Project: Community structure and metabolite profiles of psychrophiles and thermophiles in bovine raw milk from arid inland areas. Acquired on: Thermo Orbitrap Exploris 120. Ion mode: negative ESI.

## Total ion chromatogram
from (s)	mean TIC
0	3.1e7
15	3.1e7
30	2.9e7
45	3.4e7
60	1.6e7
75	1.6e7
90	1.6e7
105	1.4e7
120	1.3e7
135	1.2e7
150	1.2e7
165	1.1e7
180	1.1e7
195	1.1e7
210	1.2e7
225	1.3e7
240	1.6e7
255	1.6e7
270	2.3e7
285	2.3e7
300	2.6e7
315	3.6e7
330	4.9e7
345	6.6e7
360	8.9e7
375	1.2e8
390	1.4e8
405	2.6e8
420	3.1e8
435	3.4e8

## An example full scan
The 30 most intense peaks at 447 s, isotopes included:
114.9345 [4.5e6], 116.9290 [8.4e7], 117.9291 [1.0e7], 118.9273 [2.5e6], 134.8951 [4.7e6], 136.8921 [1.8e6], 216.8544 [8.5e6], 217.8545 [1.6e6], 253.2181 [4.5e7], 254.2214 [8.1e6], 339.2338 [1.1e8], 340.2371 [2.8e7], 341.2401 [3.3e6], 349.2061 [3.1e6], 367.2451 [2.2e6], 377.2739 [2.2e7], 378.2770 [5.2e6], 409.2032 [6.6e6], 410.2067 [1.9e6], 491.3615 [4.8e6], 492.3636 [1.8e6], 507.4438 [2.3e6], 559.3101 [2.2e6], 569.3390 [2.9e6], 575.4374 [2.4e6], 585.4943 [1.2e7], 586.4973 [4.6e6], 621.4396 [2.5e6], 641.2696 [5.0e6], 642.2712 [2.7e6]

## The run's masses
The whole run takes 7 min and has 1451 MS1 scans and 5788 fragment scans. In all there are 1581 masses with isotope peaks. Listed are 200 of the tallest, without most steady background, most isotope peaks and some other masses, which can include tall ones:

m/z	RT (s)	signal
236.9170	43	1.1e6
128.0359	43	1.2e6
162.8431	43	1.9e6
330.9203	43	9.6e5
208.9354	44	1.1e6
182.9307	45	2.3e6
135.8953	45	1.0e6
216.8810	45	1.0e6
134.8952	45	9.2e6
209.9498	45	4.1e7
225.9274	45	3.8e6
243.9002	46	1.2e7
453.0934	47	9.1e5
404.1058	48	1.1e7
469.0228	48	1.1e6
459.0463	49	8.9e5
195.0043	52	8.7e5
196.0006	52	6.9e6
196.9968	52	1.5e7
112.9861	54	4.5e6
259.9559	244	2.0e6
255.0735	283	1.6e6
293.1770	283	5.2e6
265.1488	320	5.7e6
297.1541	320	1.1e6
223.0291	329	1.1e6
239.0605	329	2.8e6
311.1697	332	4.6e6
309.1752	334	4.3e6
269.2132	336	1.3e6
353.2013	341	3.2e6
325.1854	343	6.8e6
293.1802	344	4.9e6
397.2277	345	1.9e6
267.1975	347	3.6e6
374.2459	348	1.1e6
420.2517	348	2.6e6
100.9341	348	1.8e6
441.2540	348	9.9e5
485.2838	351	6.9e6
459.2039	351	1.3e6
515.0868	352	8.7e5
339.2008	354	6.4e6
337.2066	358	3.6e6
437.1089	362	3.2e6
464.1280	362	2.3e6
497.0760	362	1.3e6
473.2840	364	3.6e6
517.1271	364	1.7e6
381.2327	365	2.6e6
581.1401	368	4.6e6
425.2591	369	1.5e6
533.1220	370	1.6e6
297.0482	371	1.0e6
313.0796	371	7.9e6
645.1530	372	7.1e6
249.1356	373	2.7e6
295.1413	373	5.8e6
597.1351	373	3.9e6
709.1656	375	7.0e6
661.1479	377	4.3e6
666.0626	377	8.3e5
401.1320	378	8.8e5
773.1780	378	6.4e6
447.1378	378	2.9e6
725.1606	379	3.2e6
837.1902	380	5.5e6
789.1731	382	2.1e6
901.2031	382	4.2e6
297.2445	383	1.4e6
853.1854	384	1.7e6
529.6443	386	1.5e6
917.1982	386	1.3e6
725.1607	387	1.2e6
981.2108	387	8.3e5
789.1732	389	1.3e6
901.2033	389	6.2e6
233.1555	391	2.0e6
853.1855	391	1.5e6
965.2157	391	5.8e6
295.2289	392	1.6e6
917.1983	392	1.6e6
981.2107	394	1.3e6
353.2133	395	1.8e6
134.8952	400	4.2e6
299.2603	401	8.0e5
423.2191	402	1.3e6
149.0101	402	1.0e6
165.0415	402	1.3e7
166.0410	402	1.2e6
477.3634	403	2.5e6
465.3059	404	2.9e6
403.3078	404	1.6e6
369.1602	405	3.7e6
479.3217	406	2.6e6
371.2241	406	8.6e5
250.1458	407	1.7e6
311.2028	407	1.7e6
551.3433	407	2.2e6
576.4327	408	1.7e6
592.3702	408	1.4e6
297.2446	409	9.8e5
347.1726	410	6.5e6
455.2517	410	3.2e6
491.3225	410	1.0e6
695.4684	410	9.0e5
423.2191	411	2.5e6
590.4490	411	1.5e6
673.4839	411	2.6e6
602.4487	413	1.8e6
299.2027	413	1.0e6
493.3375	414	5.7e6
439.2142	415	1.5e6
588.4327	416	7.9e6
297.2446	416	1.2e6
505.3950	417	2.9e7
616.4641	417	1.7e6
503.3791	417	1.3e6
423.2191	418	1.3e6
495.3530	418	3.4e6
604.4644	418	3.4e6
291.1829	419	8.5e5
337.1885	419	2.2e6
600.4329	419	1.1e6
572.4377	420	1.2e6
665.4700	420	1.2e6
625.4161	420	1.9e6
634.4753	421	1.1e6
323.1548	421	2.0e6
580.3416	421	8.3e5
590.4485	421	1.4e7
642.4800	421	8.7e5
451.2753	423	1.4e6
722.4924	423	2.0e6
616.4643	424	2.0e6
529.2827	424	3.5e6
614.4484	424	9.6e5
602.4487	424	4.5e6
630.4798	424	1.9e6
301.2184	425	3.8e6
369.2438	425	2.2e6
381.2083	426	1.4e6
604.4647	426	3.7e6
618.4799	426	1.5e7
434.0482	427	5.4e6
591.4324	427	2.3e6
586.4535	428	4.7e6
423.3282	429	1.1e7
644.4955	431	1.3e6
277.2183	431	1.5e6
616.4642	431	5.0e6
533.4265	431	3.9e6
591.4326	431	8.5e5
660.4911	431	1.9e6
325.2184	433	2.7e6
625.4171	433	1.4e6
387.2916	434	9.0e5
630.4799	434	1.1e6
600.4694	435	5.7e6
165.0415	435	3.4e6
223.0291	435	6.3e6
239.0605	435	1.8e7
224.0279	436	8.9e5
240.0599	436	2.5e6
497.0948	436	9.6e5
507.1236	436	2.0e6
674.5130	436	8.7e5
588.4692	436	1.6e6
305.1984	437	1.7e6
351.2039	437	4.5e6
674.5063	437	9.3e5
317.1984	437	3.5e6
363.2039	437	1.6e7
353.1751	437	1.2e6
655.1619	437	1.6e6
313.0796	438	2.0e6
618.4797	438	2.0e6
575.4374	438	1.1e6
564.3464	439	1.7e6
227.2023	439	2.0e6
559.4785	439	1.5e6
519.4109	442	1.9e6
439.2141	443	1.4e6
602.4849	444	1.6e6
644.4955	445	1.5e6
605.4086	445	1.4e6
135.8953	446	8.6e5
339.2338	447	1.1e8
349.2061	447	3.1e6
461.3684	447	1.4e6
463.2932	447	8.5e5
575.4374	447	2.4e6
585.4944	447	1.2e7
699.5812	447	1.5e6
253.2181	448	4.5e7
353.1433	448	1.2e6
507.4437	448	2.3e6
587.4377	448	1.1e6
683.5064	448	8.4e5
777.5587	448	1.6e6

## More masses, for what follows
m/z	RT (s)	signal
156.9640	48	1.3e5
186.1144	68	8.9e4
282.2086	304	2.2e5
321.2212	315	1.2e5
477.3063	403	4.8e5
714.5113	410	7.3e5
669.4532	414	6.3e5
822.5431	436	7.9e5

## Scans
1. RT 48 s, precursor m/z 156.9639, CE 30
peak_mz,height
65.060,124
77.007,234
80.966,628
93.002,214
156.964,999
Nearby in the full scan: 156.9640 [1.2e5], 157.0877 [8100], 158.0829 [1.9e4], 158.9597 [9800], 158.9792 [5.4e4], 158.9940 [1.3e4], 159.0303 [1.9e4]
[M-H]- of C2H6O4S2; best candidate, uncertain: 1-hydroxy-2-sulfosulfanylethane, O=S(=O)(O)SCCO.
Fragment ions: 156.964 C2H5O4S2- precursor | 93.002 C2H5O2S- (loss of O2S) | 80.966 HO3S- (loss of C2H4OS) | 77.007 C2H5OS- (loss of SO3)
Ranked candidates for C2H6O4S2 [M-H]-: 0.66 1-hydroxy-2-sulfosulfanylethane, O=S(=O)(O)SCCO | 0.06 sulfosulfanyloxyethane, CCOSS(=O)(=O)O | 0.28 other

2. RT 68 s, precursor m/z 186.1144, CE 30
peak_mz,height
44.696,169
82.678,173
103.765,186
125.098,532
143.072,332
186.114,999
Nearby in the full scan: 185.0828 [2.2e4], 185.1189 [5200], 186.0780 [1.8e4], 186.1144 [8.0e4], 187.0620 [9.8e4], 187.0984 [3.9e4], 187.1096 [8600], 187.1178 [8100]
[M-H]- of C9H17NO3; best candidate, uncertain: 9-amino-9-oxononanoic acid, NC(=O)CCCCCCCC(=O)O. This scan alone may not settle the call.
Fragment ions: 186.114 C9H16NO3- precursor | 143.072 C7H11O3- (loss of C2H5N) | 125.098 C8H13O- (loss of CH3NO2)
Ranked candidates for C9H17NO3 [M-H]-: 0.56 9-amino-9-oxononanoic acid, NC(=O)CCCCCCCC(=O)O | 0.04 8-amino-2-methyl-8-oxooctanoic acid, CC(CCCCCC(N)=O)C(=O)O | 0.40 other

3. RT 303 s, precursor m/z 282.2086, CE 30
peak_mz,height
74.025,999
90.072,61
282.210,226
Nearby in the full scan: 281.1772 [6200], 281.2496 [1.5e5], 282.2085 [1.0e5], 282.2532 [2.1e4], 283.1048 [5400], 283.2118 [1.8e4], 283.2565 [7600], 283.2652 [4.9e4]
Tentatively the lipid FA 14:1 amide of glycine (C16H29NO3, [M-H]-). This scan alone may not settle the call.
Fragment ions: 282.210 C16H28NO3- precursor | 74.025 C2H4NO2-

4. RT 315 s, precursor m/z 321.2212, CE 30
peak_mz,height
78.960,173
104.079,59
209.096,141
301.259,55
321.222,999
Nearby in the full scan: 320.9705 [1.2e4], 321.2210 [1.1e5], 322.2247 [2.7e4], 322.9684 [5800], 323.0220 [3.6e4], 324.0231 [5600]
Tentatively Bis(2-ethylhexyl) phosphate, CCCCC(CC)COP(=O)(O)OCC(CC)CCCC or a related isomer (C16H35O4P, [M-H]-).
Fragment ions: 321.222 C16H34O4P- precursor | 209.096 C8H18O4P- | 78.960 O3P-
Ranked candidates for C16H35O4P [M-H]-: 0.41 Bis(2-ethylhexyl) phosphate, CCCCC(CC)COP(=O)(O)OCC(CC)CCCC | 0.11 hexadecyl dihydrogen phosphate, CCCCCCCCCCCCCCCCOP(=O)(O)O | 0.10 dioctyl hydrogen phosphate, CCCCCCCCOP(=O)(O)OCCCCCCCC | 0.03 2-ethylhexyl octan-2-yl hydrogen phosphate, CCCCCCC(C)OP(=O)(O)OCC(CC)CCCC | 0.35 other

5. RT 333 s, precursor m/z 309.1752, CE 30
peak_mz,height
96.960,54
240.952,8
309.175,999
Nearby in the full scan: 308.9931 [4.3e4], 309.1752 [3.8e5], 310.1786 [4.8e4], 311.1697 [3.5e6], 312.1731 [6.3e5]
[M-H]- of C14H30O5S; probably C12-ae1s (tentative), CCCCCCCCCCCCOCCOS(=O)(=O)O or a near isomer. This scan alone may not settle the call.
Fragment ions: 309.175 C14H29O5S- precursor | 96.960 HO4S-

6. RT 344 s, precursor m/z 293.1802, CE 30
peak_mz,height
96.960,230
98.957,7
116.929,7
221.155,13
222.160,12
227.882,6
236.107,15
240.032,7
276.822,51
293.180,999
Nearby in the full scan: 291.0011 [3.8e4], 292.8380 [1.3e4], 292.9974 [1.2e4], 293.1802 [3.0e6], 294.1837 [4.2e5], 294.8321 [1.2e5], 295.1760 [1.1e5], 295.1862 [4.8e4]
Tentatively Myristyl sulfate, CCCCCCCCCCCCCCOS(=O)(=O)O or a related isomer (C14H30O4S, [M-H]-). Likely class: Organic sulfuric acids and derivatives. This scan alone may not settle the call.
Fragment ions: 293.180 C14H29O4S- precursor | 221.155 C14H21O2- | 96.960 HO4S-

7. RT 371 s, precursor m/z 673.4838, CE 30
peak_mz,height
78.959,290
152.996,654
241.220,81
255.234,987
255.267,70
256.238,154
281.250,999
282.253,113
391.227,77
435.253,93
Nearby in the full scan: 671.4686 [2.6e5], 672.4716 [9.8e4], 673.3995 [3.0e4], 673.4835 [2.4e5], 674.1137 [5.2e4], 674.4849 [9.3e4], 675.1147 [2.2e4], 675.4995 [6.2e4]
PA 16:0_18:1, C37H71O8P, [M-H]-; phosphatidic acid by its class-specific fragments.
Fragment ions: 435.253 C21H40O7P- | 391.227 C19H36O6P- | 281.250 C18H33O2- | 255.234 C16H31O2- | 152.996 C3H6O5P- | 78.959 O3P-

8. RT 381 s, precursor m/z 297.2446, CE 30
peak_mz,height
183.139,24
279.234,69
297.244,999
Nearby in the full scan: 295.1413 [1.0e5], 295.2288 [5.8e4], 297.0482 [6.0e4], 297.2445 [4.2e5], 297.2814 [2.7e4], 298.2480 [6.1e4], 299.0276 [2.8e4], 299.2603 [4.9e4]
Tentatively FA 18:1+1O, CCCCCCCCC1OC1CCCCCCCC(=O)O or a related isomer (C18H34O3, [M-H]-). Likely class: Fatty Acyls. This scan alone may not settle the call.
Fragment ions: 297.244 C18H33O3- precursor | 279.234 C18H31O2- (loss of H2O) | 183.139 C11H19O2-
Ranked candidates for C18H34O3 [M-H]-: 0.33 FA 18:1+1O, CCCCCCCCC1OC1CCCCCCCC(=O)O | 0.03 12-Oxooctadecanoic acid, CCCCCCC(=O)CCCCCCCCCCC(=O)O | 0.03 10-Oxooctadecanoic acid, CCCCCCCCC(=O)CCCCCCCCC(=O)O | 0.61 other

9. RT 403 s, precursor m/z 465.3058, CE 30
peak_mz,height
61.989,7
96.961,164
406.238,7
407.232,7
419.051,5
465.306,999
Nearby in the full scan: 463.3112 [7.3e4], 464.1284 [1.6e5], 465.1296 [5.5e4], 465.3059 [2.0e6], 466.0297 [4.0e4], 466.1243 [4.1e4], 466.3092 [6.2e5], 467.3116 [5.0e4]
Tentatively cholesterol sulfate, CC(C)CCCC(C)C1CCC2C3CC=C4CC(OS(=O)(=O)O)CCC4(C)C3CCC12C or a related isomer (C27H46O4S, [M-H]-).
Fragment ions: 465.306 C27H45O4S- precursor | 96.961 HO4S-
Ranked candidates for C27H46O4S [M-H]-: 0.41 cholesterol sulfate, CC(C)CCCC(C)C1CCC2C3CC=C4CC(OS(=O)(=O)O)CCC4(C)C3CCC12C | 0.09 CC(CCC(C)(C)C)C1CCC2C3CC=C4CC(OS(=O)(=O)O)CCC4(C)C3CCC12C | 0.08 CC(C)CCCC(C)C1CC2C3CC=C4CC(OS(=O)(=O)O)CCC4(C)C3CCC2(C)C1 | 0.04 CC(C)CCCC(C)C1CCC2C3CC=C4CCCC(OS(=O)(=O)O)C4(C)C3CCC12C | 0.04 5a-cholest-7-en-3b-ol sulfate, CC(C)CCCC(C)C1CCC2C3=CCC4CC(OS(=O)(=O)O)CCC4(C)C3CCC21C | 0.34 other

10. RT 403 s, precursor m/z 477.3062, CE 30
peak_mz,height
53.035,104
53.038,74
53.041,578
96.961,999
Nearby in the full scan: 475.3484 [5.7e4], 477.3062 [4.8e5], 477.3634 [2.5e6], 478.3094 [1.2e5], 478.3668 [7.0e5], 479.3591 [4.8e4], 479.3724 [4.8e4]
[M-H]- of C28H46O4S; probably CC(C)C(C)C=CC(C)C1CCC2C3CC=C4CC(OS(=O)(=O)O)CCC4(C)C3CCC12C or a near isomer. This scan alone may not settle the call. The spectrum may be mixed.
Fragment ions: 96.961 HO4S-

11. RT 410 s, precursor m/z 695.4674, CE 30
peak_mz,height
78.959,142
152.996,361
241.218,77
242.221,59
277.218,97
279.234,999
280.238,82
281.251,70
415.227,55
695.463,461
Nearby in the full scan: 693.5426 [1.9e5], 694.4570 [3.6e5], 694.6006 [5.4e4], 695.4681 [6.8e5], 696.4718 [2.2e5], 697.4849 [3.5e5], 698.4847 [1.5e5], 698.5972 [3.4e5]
This mass peaks at the same time as that of scan 7, and the two masses fit one molecule, C37H71O8P, as [M-H]- there and [M+Na-2H]- here. Likely the lipid PA 34:1 (C37H71O8P, [M+Na-2H]-). Another ion of the same compound would help confirm this.
Fragment ions: 695.463 C37H69NaO8P- precursor | 415.227 C21H36O6P- | 279.234 C18H31O2- | 277.218 C18H29O2- | 241.218 C15H29O2- | 78.959 O3P-

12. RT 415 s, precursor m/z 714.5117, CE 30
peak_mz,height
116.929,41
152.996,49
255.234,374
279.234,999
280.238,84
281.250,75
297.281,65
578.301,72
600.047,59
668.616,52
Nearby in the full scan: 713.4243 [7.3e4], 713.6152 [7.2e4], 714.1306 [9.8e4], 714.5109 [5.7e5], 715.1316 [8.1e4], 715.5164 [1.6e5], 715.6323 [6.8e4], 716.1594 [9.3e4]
[M-H]- of PE 16:0_18:2, C39H74NO8P (rule-based lipid annotation).
Fragment ions: 297.281 C19H37O2- | 281.250 C18H33O2- | 279.234 C18H31O2- | 255.234 C16H31O2- | 152.996 C3H6O5P-

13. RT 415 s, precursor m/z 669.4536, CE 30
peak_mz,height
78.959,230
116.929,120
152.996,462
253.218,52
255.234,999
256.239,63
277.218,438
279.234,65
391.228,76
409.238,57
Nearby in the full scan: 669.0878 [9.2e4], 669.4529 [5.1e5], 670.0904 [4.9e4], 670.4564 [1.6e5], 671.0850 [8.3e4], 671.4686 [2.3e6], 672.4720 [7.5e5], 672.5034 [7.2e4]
Lipid: PA 16:0_18:3 (C37H67O8P, [M-H]-). Double-bond positions are not determined.
Fragment ions: 409.238 C19H38O7P- | 391.228 C19H36O6P- | 279.234 C18H31O2- | 277.218 C18H29O2- | 255.234 C16H31O2- | 253.218 C16H29O2- | 152.996 C3H6O5P- | 78.959 O3P-

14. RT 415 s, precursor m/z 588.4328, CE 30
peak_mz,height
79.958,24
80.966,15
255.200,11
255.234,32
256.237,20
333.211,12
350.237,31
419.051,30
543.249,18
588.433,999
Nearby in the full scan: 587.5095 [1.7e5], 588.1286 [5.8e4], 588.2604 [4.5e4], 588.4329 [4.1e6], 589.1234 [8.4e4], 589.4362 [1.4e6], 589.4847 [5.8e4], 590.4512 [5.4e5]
Likely formula C32H63NO6S ([M-H]-, ion C32H62NO6S-).
Fragment ions: 588.433 C32H62NO6S- precursor | 350.237 C17H36NO4S- | 333.211 C17H33O4S- | 255.234 C16H31O2- | 255.200 C18H25N-• | 80.966 HO3S-
Ranked candidates for C32H63NO6S [M-H]-: 0.29 CC(C)CCCCCCCCCCCC(O)C(CS(=O)(=O)O)NC(=O)C(=O)CCCCCCCCCCC(C)C | 0.17 CCCCCC=CCCCCCCC(O)C(=O)NC(CS(=O)(=O)O)C(O)CCCCCCCCCCCCCC | 0.54 other

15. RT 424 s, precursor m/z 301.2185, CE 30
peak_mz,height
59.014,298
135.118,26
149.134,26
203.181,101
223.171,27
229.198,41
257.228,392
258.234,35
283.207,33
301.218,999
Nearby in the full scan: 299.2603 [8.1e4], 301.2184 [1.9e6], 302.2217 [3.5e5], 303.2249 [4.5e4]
Likely the lipid FA 20:5 (C20H30O2, [M-H]-).
Fragment ions: 301.218 C20H29O2- precursor | 283.207 C20H27O- (loss of H2O) | 257.228 C19H29- (loss of CO2) | 229.198 C17H25- (loss of C3H4O2) | 223.171 C14H23O2- (loss of C6H6) | 203.181 C15H23- (loss of C5H6O2) | 149.134 C11H17- | 135.118 C10H15- | 59.014 C2H3O2-

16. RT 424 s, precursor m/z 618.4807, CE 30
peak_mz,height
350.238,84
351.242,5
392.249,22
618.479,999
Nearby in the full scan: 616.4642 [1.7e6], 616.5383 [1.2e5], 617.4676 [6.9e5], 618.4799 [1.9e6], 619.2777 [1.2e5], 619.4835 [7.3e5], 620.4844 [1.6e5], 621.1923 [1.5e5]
Likely formula C34H69NO6S ([M-H]-, ion C34H68NO6S-).
Fragment ions: 618.479 C34H68NO6S- precursor | 392.249 C19H38NO5S- | 350.238 C17H36NO4S-
Ranked candidates for C34H69NO6S [M-H]-: 0.49 Sulfobacin A, CC(C)CCCCCCCCCCCC(O)CC(=O)NC(CS(=O)(=O)O)C(O)CCCCCCCCCCCC(C)C | 0.51 other

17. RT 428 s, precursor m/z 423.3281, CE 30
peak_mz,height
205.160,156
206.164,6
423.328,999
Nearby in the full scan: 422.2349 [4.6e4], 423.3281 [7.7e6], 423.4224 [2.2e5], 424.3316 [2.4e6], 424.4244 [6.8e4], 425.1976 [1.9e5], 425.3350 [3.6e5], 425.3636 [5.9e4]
Likely formula C29H44O2 ([M-H]-, ion C29H43O2-). Likely class: Benzene and substituted derivatives.
Fragment ions: 423.328 C29H43O2- precursor | 205.160 C14H21O-
Ranked candidates for C29H44O2 [M-H]-: 0.21 CC(C)(C)c1cc(Cc2cc(C(C)(C)C)cc(C(C)(C)C)c2O)c(O)c(C(C)(C)C)c1 | 0.08 Antioxidant 702, CC(C)(C)c1cc(Cc2cc(C(C)(C)C)c(O)c(C(C)(C)C)c2)cc(C(C)(C)C)c1O | 0.08 CC(C)(C)CC(C)(C)c1ccc(O)c(Cc2cc(C(C)(C)CC(C)(C)C)ccc2O)c1 | 0.04 CC(C)(C)c1cc(O)c(Cc2c(O)cc(C(C)(C)C)cc2C(C)(C)C)c(C(C)(C)C)c1 | 0.59 other

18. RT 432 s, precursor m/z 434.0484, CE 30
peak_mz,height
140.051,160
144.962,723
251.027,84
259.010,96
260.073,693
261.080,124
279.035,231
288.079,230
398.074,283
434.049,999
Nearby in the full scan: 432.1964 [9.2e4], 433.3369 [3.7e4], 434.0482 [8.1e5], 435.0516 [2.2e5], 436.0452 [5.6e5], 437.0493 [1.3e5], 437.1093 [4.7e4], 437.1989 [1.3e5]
Tentatively O=C(Nc1ccccc1)c1cc2ccccc2c(N=Nc2cc(Cl)ccc2Cl)c1O or a related isomer (C23H15Cl2N3O2, [M-H]-).
Fragment ions: 434.049 C23H14Cl2N3O2- precursor | 288.079 C17H10N3O2- | 261.080 C17H11NO2-• | 260.073 C17H10NO2- | 259.010 C15H9Cl2- | 251.027 C16H8ClO- | 144.962 C6H3Cl2- | 140.051 C10H6N-
Ranked candidates for C23H15Cl2N3O2 [M-H]-: 0.41 O=C(Nc1ccccc1)c1cc2ccccc2c(N=Nc2cc(Cl)ccc2Cl)c1O | 0.04 O=C(Nc1ccccc1)c1cc2ccccc2c(N=Nc2ccc(Cl)cc2Cl)c1O (in silico) | 0.55 other

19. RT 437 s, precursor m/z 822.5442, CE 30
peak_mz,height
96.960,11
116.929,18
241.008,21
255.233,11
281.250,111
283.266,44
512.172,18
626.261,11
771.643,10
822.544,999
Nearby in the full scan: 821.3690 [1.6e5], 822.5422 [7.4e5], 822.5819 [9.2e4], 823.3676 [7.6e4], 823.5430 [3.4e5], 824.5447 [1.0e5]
Likely the lipid SHexCer 36:1;O3 (C42H81NO12S, [M-H]-).
Fragment ions: 822.544 C42H80NO12S- precursor | 283.266 C18H35O2- | 281.250 C18H33O2- | 255.233 C16H31O2- | 96.960 HO4S-

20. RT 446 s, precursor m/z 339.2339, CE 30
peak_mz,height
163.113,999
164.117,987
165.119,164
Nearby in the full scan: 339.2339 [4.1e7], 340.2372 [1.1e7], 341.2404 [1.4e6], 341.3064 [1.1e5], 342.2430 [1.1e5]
[M-H]- of C23H32O2, probably 2,2`-Methylenebis(6-tert-butyl-p-cresol), Cc1cc(Cc2cc(C)cc(C(C)(C)C)c2O)c(O)c(C(C)(C)C)c1. Some main peaks are unassigned, so the spectrum may be mixed.

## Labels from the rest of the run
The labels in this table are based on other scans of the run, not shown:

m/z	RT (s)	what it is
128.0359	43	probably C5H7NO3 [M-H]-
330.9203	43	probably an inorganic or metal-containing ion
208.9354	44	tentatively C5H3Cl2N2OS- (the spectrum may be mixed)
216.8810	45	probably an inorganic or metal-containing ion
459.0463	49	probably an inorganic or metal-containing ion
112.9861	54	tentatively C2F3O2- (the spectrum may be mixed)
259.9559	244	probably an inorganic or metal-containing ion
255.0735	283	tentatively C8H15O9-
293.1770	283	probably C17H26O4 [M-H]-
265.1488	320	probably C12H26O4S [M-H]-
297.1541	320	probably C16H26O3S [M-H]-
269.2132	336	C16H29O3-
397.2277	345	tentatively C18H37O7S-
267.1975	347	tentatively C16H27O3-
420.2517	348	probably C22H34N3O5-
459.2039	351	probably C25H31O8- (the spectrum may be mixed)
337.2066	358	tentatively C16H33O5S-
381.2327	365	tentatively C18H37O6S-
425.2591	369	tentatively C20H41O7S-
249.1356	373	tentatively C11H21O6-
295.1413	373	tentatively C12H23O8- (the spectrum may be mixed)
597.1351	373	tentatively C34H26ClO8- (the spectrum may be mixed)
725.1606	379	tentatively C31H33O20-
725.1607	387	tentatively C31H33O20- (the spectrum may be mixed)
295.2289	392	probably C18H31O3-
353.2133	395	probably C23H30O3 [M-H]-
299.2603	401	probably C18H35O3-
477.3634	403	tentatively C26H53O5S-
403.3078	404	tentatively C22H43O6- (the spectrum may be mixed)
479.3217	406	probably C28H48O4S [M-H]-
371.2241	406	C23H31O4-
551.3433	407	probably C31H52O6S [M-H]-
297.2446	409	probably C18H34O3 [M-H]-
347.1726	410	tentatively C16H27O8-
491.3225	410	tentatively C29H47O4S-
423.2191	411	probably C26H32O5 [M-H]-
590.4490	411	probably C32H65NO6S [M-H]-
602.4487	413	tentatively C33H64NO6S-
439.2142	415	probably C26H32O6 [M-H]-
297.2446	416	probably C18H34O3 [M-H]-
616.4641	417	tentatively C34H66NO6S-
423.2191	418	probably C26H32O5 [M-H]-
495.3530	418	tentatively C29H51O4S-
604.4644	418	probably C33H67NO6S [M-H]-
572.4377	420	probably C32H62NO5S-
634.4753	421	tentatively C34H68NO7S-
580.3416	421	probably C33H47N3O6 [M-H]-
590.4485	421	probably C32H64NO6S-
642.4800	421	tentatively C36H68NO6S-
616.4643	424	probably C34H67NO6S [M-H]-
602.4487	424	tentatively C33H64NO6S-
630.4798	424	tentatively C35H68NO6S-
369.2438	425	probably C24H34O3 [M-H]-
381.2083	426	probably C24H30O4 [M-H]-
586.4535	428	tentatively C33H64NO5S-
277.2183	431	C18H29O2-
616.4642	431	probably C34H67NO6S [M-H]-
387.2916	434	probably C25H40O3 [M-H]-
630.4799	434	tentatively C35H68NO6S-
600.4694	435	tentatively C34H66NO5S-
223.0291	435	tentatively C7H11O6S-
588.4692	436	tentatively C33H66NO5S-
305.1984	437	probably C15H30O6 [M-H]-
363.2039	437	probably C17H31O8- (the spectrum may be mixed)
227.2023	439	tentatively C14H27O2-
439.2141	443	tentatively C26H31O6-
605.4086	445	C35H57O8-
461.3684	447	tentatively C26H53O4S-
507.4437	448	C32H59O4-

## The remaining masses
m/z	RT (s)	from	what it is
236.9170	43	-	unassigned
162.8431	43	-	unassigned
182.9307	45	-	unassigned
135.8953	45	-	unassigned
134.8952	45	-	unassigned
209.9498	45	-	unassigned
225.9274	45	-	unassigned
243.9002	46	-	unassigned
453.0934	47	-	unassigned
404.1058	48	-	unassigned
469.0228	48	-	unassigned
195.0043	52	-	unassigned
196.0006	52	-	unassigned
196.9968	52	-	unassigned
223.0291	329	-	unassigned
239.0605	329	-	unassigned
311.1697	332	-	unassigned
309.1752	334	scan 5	likely C12-ae1s (tentative) or an isomer, C14H30O5S [M-H]-, usually a lab contaminant
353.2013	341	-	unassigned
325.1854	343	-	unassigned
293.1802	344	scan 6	tentatively Myristyl sulfate or an isomer, C14H30O4S [M-H]-, usually a lab contaminant
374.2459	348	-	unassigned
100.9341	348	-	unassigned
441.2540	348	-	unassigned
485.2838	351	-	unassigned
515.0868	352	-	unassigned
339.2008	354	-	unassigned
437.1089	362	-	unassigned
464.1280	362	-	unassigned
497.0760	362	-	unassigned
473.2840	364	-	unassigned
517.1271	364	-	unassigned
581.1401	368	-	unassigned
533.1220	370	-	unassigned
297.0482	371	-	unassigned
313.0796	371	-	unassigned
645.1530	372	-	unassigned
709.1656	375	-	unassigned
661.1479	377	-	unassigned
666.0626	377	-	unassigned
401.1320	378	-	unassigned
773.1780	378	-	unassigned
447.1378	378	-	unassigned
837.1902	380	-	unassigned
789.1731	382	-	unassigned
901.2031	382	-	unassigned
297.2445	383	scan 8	tentatively FA 18:1+1O or an isomer, C18H34O3 [M-H]-
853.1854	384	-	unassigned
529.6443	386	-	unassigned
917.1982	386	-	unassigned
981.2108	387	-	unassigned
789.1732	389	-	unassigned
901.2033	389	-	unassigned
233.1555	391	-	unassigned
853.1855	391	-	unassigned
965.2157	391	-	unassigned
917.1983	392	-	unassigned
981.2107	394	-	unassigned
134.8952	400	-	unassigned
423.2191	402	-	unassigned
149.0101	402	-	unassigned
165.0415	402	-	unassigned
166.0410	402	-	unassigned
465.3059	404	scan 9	tentatively cholesterol sulfate or an isomer, C27H46O4S [M-H]-
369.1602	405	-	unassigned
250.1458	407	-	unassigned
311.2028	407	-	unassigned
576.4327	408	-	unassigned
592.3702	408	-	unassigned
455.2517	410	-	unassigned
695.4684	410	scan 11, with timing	probably [M+Na-2H]- of the molecule that gives 673.4839 (PA 16:0_18:1)
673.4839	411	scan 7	PA 16:0_18:1, C37H71O8P [M-H]-
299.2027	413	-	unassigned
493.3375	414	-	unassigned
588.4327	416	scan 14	probably C32H63NO6S [M-H]-
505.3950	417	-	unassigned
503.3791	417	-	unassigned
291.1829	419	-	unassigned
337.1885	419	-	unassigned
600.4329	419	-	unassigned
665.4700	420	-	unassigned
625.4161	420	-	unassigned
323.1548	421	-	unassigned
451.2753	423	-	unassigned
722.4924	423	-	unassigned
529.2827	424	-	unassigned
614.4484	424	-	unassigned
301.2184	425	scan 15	likely FA 20:5, C20H30O2 [M-H]-
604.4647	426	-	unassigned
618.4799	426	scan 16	probably C34H69NO6S [M-H]-
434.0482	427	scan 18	tentatively O=C(Nc1ccccc1)c1cc2ccccc2c(N=Nc2cc(Cl)ccc2Cl)c1O or an isomer, C23H15Cl2N3O2 [M-H]-
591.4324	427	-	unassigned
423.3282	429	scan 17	probably C29H44O2 [M-H]-
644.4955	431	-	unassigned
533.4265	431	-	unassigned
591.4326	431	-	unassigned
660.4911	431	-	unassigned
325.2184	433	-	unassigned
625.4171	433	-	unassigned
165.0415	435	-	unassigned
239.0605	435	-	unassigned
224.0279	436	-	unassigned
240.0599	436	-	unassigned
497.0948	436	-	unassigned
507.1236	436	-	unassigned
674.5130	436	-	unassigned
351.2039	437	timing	probably [M+HCOO]- of the molecule that gives 305.1984 (C15H30O6)
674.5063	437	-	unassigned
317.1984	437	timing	probably [M-H]- of the molecule that gives 363.2039 (C16H30O6)
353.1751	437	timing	probably [M+Cl]- of the molecule that gives 363.2039 (C16H30O6)
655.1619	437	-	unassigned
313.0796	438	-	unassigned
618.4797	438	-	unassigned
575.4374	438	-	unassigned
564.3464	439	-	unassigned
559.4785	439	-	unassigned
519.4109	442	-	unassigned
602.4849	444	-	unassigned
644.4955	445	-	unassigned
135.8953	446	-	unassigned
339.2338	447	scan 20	likely 2,2`-Methylenebis(6-tert-butyl-p-cresol), C23H32O2 [M-H]- (the spectrum may be mixed), usually a lab contaminant
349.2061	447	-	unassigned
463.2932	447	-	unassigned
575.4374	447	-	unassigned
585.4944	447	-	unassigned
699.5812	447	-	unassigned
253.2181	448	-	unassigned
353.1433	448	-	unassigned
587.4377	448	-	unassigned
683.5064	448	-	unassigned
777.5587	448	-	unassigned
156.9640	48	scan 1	tentatively 1-hydroxy-2-sulfosulfanylethane, C2H6O4S2 [M-H]-
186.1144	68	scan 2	tentatively 9-amino-9-oxononanoic acid, C9H17NO3 [M-H]-
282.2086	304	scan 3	tentatively FA 14:1 amide of glycine, C16H29NO3 [M-H]-
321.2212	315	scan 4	tentatively Bis(2-ethylhexyl) phosphate or an isomer, C16H35O4P [M-H]-, usually a lab contaminant
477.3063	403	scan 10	likely CC(C)C(C)C=CC(C)C1CCC2C3CC=C4CC(OS(=O)(=O)O)CCC4(C)C3CCC12C or an isomer, C28H46O4S [M-H]- (the spectrum may be mixed)
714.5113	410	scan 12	PE 16:0_18:2, C39H74NO8P [M-H]-
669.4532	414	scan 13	PA 16:0_18:3, C37H67O8P [M-H]-
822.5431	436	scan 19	likely SHexCer 36:1;O3, C42H81NO12S [M-H]-

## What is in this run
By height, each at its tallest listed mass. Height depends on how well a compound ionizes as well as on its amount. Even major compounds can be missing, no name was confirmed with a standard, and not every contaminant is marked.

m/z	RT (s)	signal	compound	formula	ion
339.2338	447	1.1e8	likely 2,2`-Methylenebis(6-tert-butyl-p-cresol) (the spectrum may be mixed), usually a lab contaminant	C23H32O2	[M-H]-
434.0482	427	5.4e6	tentatively O=C(Nc1ccccc1)c1cc2ccccc2c(N=Nc2cc(Cl)ccc2Cl)c1O or an isomer	C23H15Cl2N3O2	[M-H]-
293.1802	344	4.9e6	tentatively Myristyl sulfate or an isomer, usually a lab contaminant	C14H30O4S	[M-H]-
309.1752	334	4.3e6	likely C12-ae1s (tentative) or an isomer, usually a lab contaminant	C14H30O5S	[M-H]-
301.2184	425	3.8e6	likely FA 20:5	C20H30O2	[M-H]-
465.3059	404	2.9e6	tentatively cholesterol sulfate or an isomer	C27H46O4S	[M-H]-
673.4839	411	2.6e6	PA 16:0_18:1	C37H71O8P	[M-H]-
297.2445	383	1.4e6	tentatively FA 18:1+1O or an isomer	C18H34O3	[M-H]-
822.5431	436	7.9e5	likely SHexCer 36:1;O3	C42H81NO12S	[M-H]-
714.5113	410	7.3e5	PE 16:0_18:2	C39H74NO8P	[M-H]-
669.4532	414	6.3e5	PA 16:0_18:3	C37H67O8P	[M-H]-
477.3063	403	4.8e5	likely CC(C)C(C)C=CC(C)C1CCC2C3CC=C4CC(OS(=O)(=O)O)CCC4(C)C3CCC12C or an isomer (the spectrum may be mixed)	C28H46O4S	[M-H]-
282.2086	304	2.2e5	tentatively FA 14:1 amide of glycine	C16H29NO3	[M-H]-
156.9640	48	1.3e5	tentatively 1-hydroxy-2-sulfosulfanylethane	C2H6O4S2	[M-H]-
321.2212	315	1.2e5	tentatively Bis(2-ethylhexyl) phosphate or an isomer, usually a lab contaminant	C16H35O4P	[M-H]-
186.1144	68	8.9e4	tentatively 9-amino-9-oxononanoic acid	C9H17NO3	[M-H]-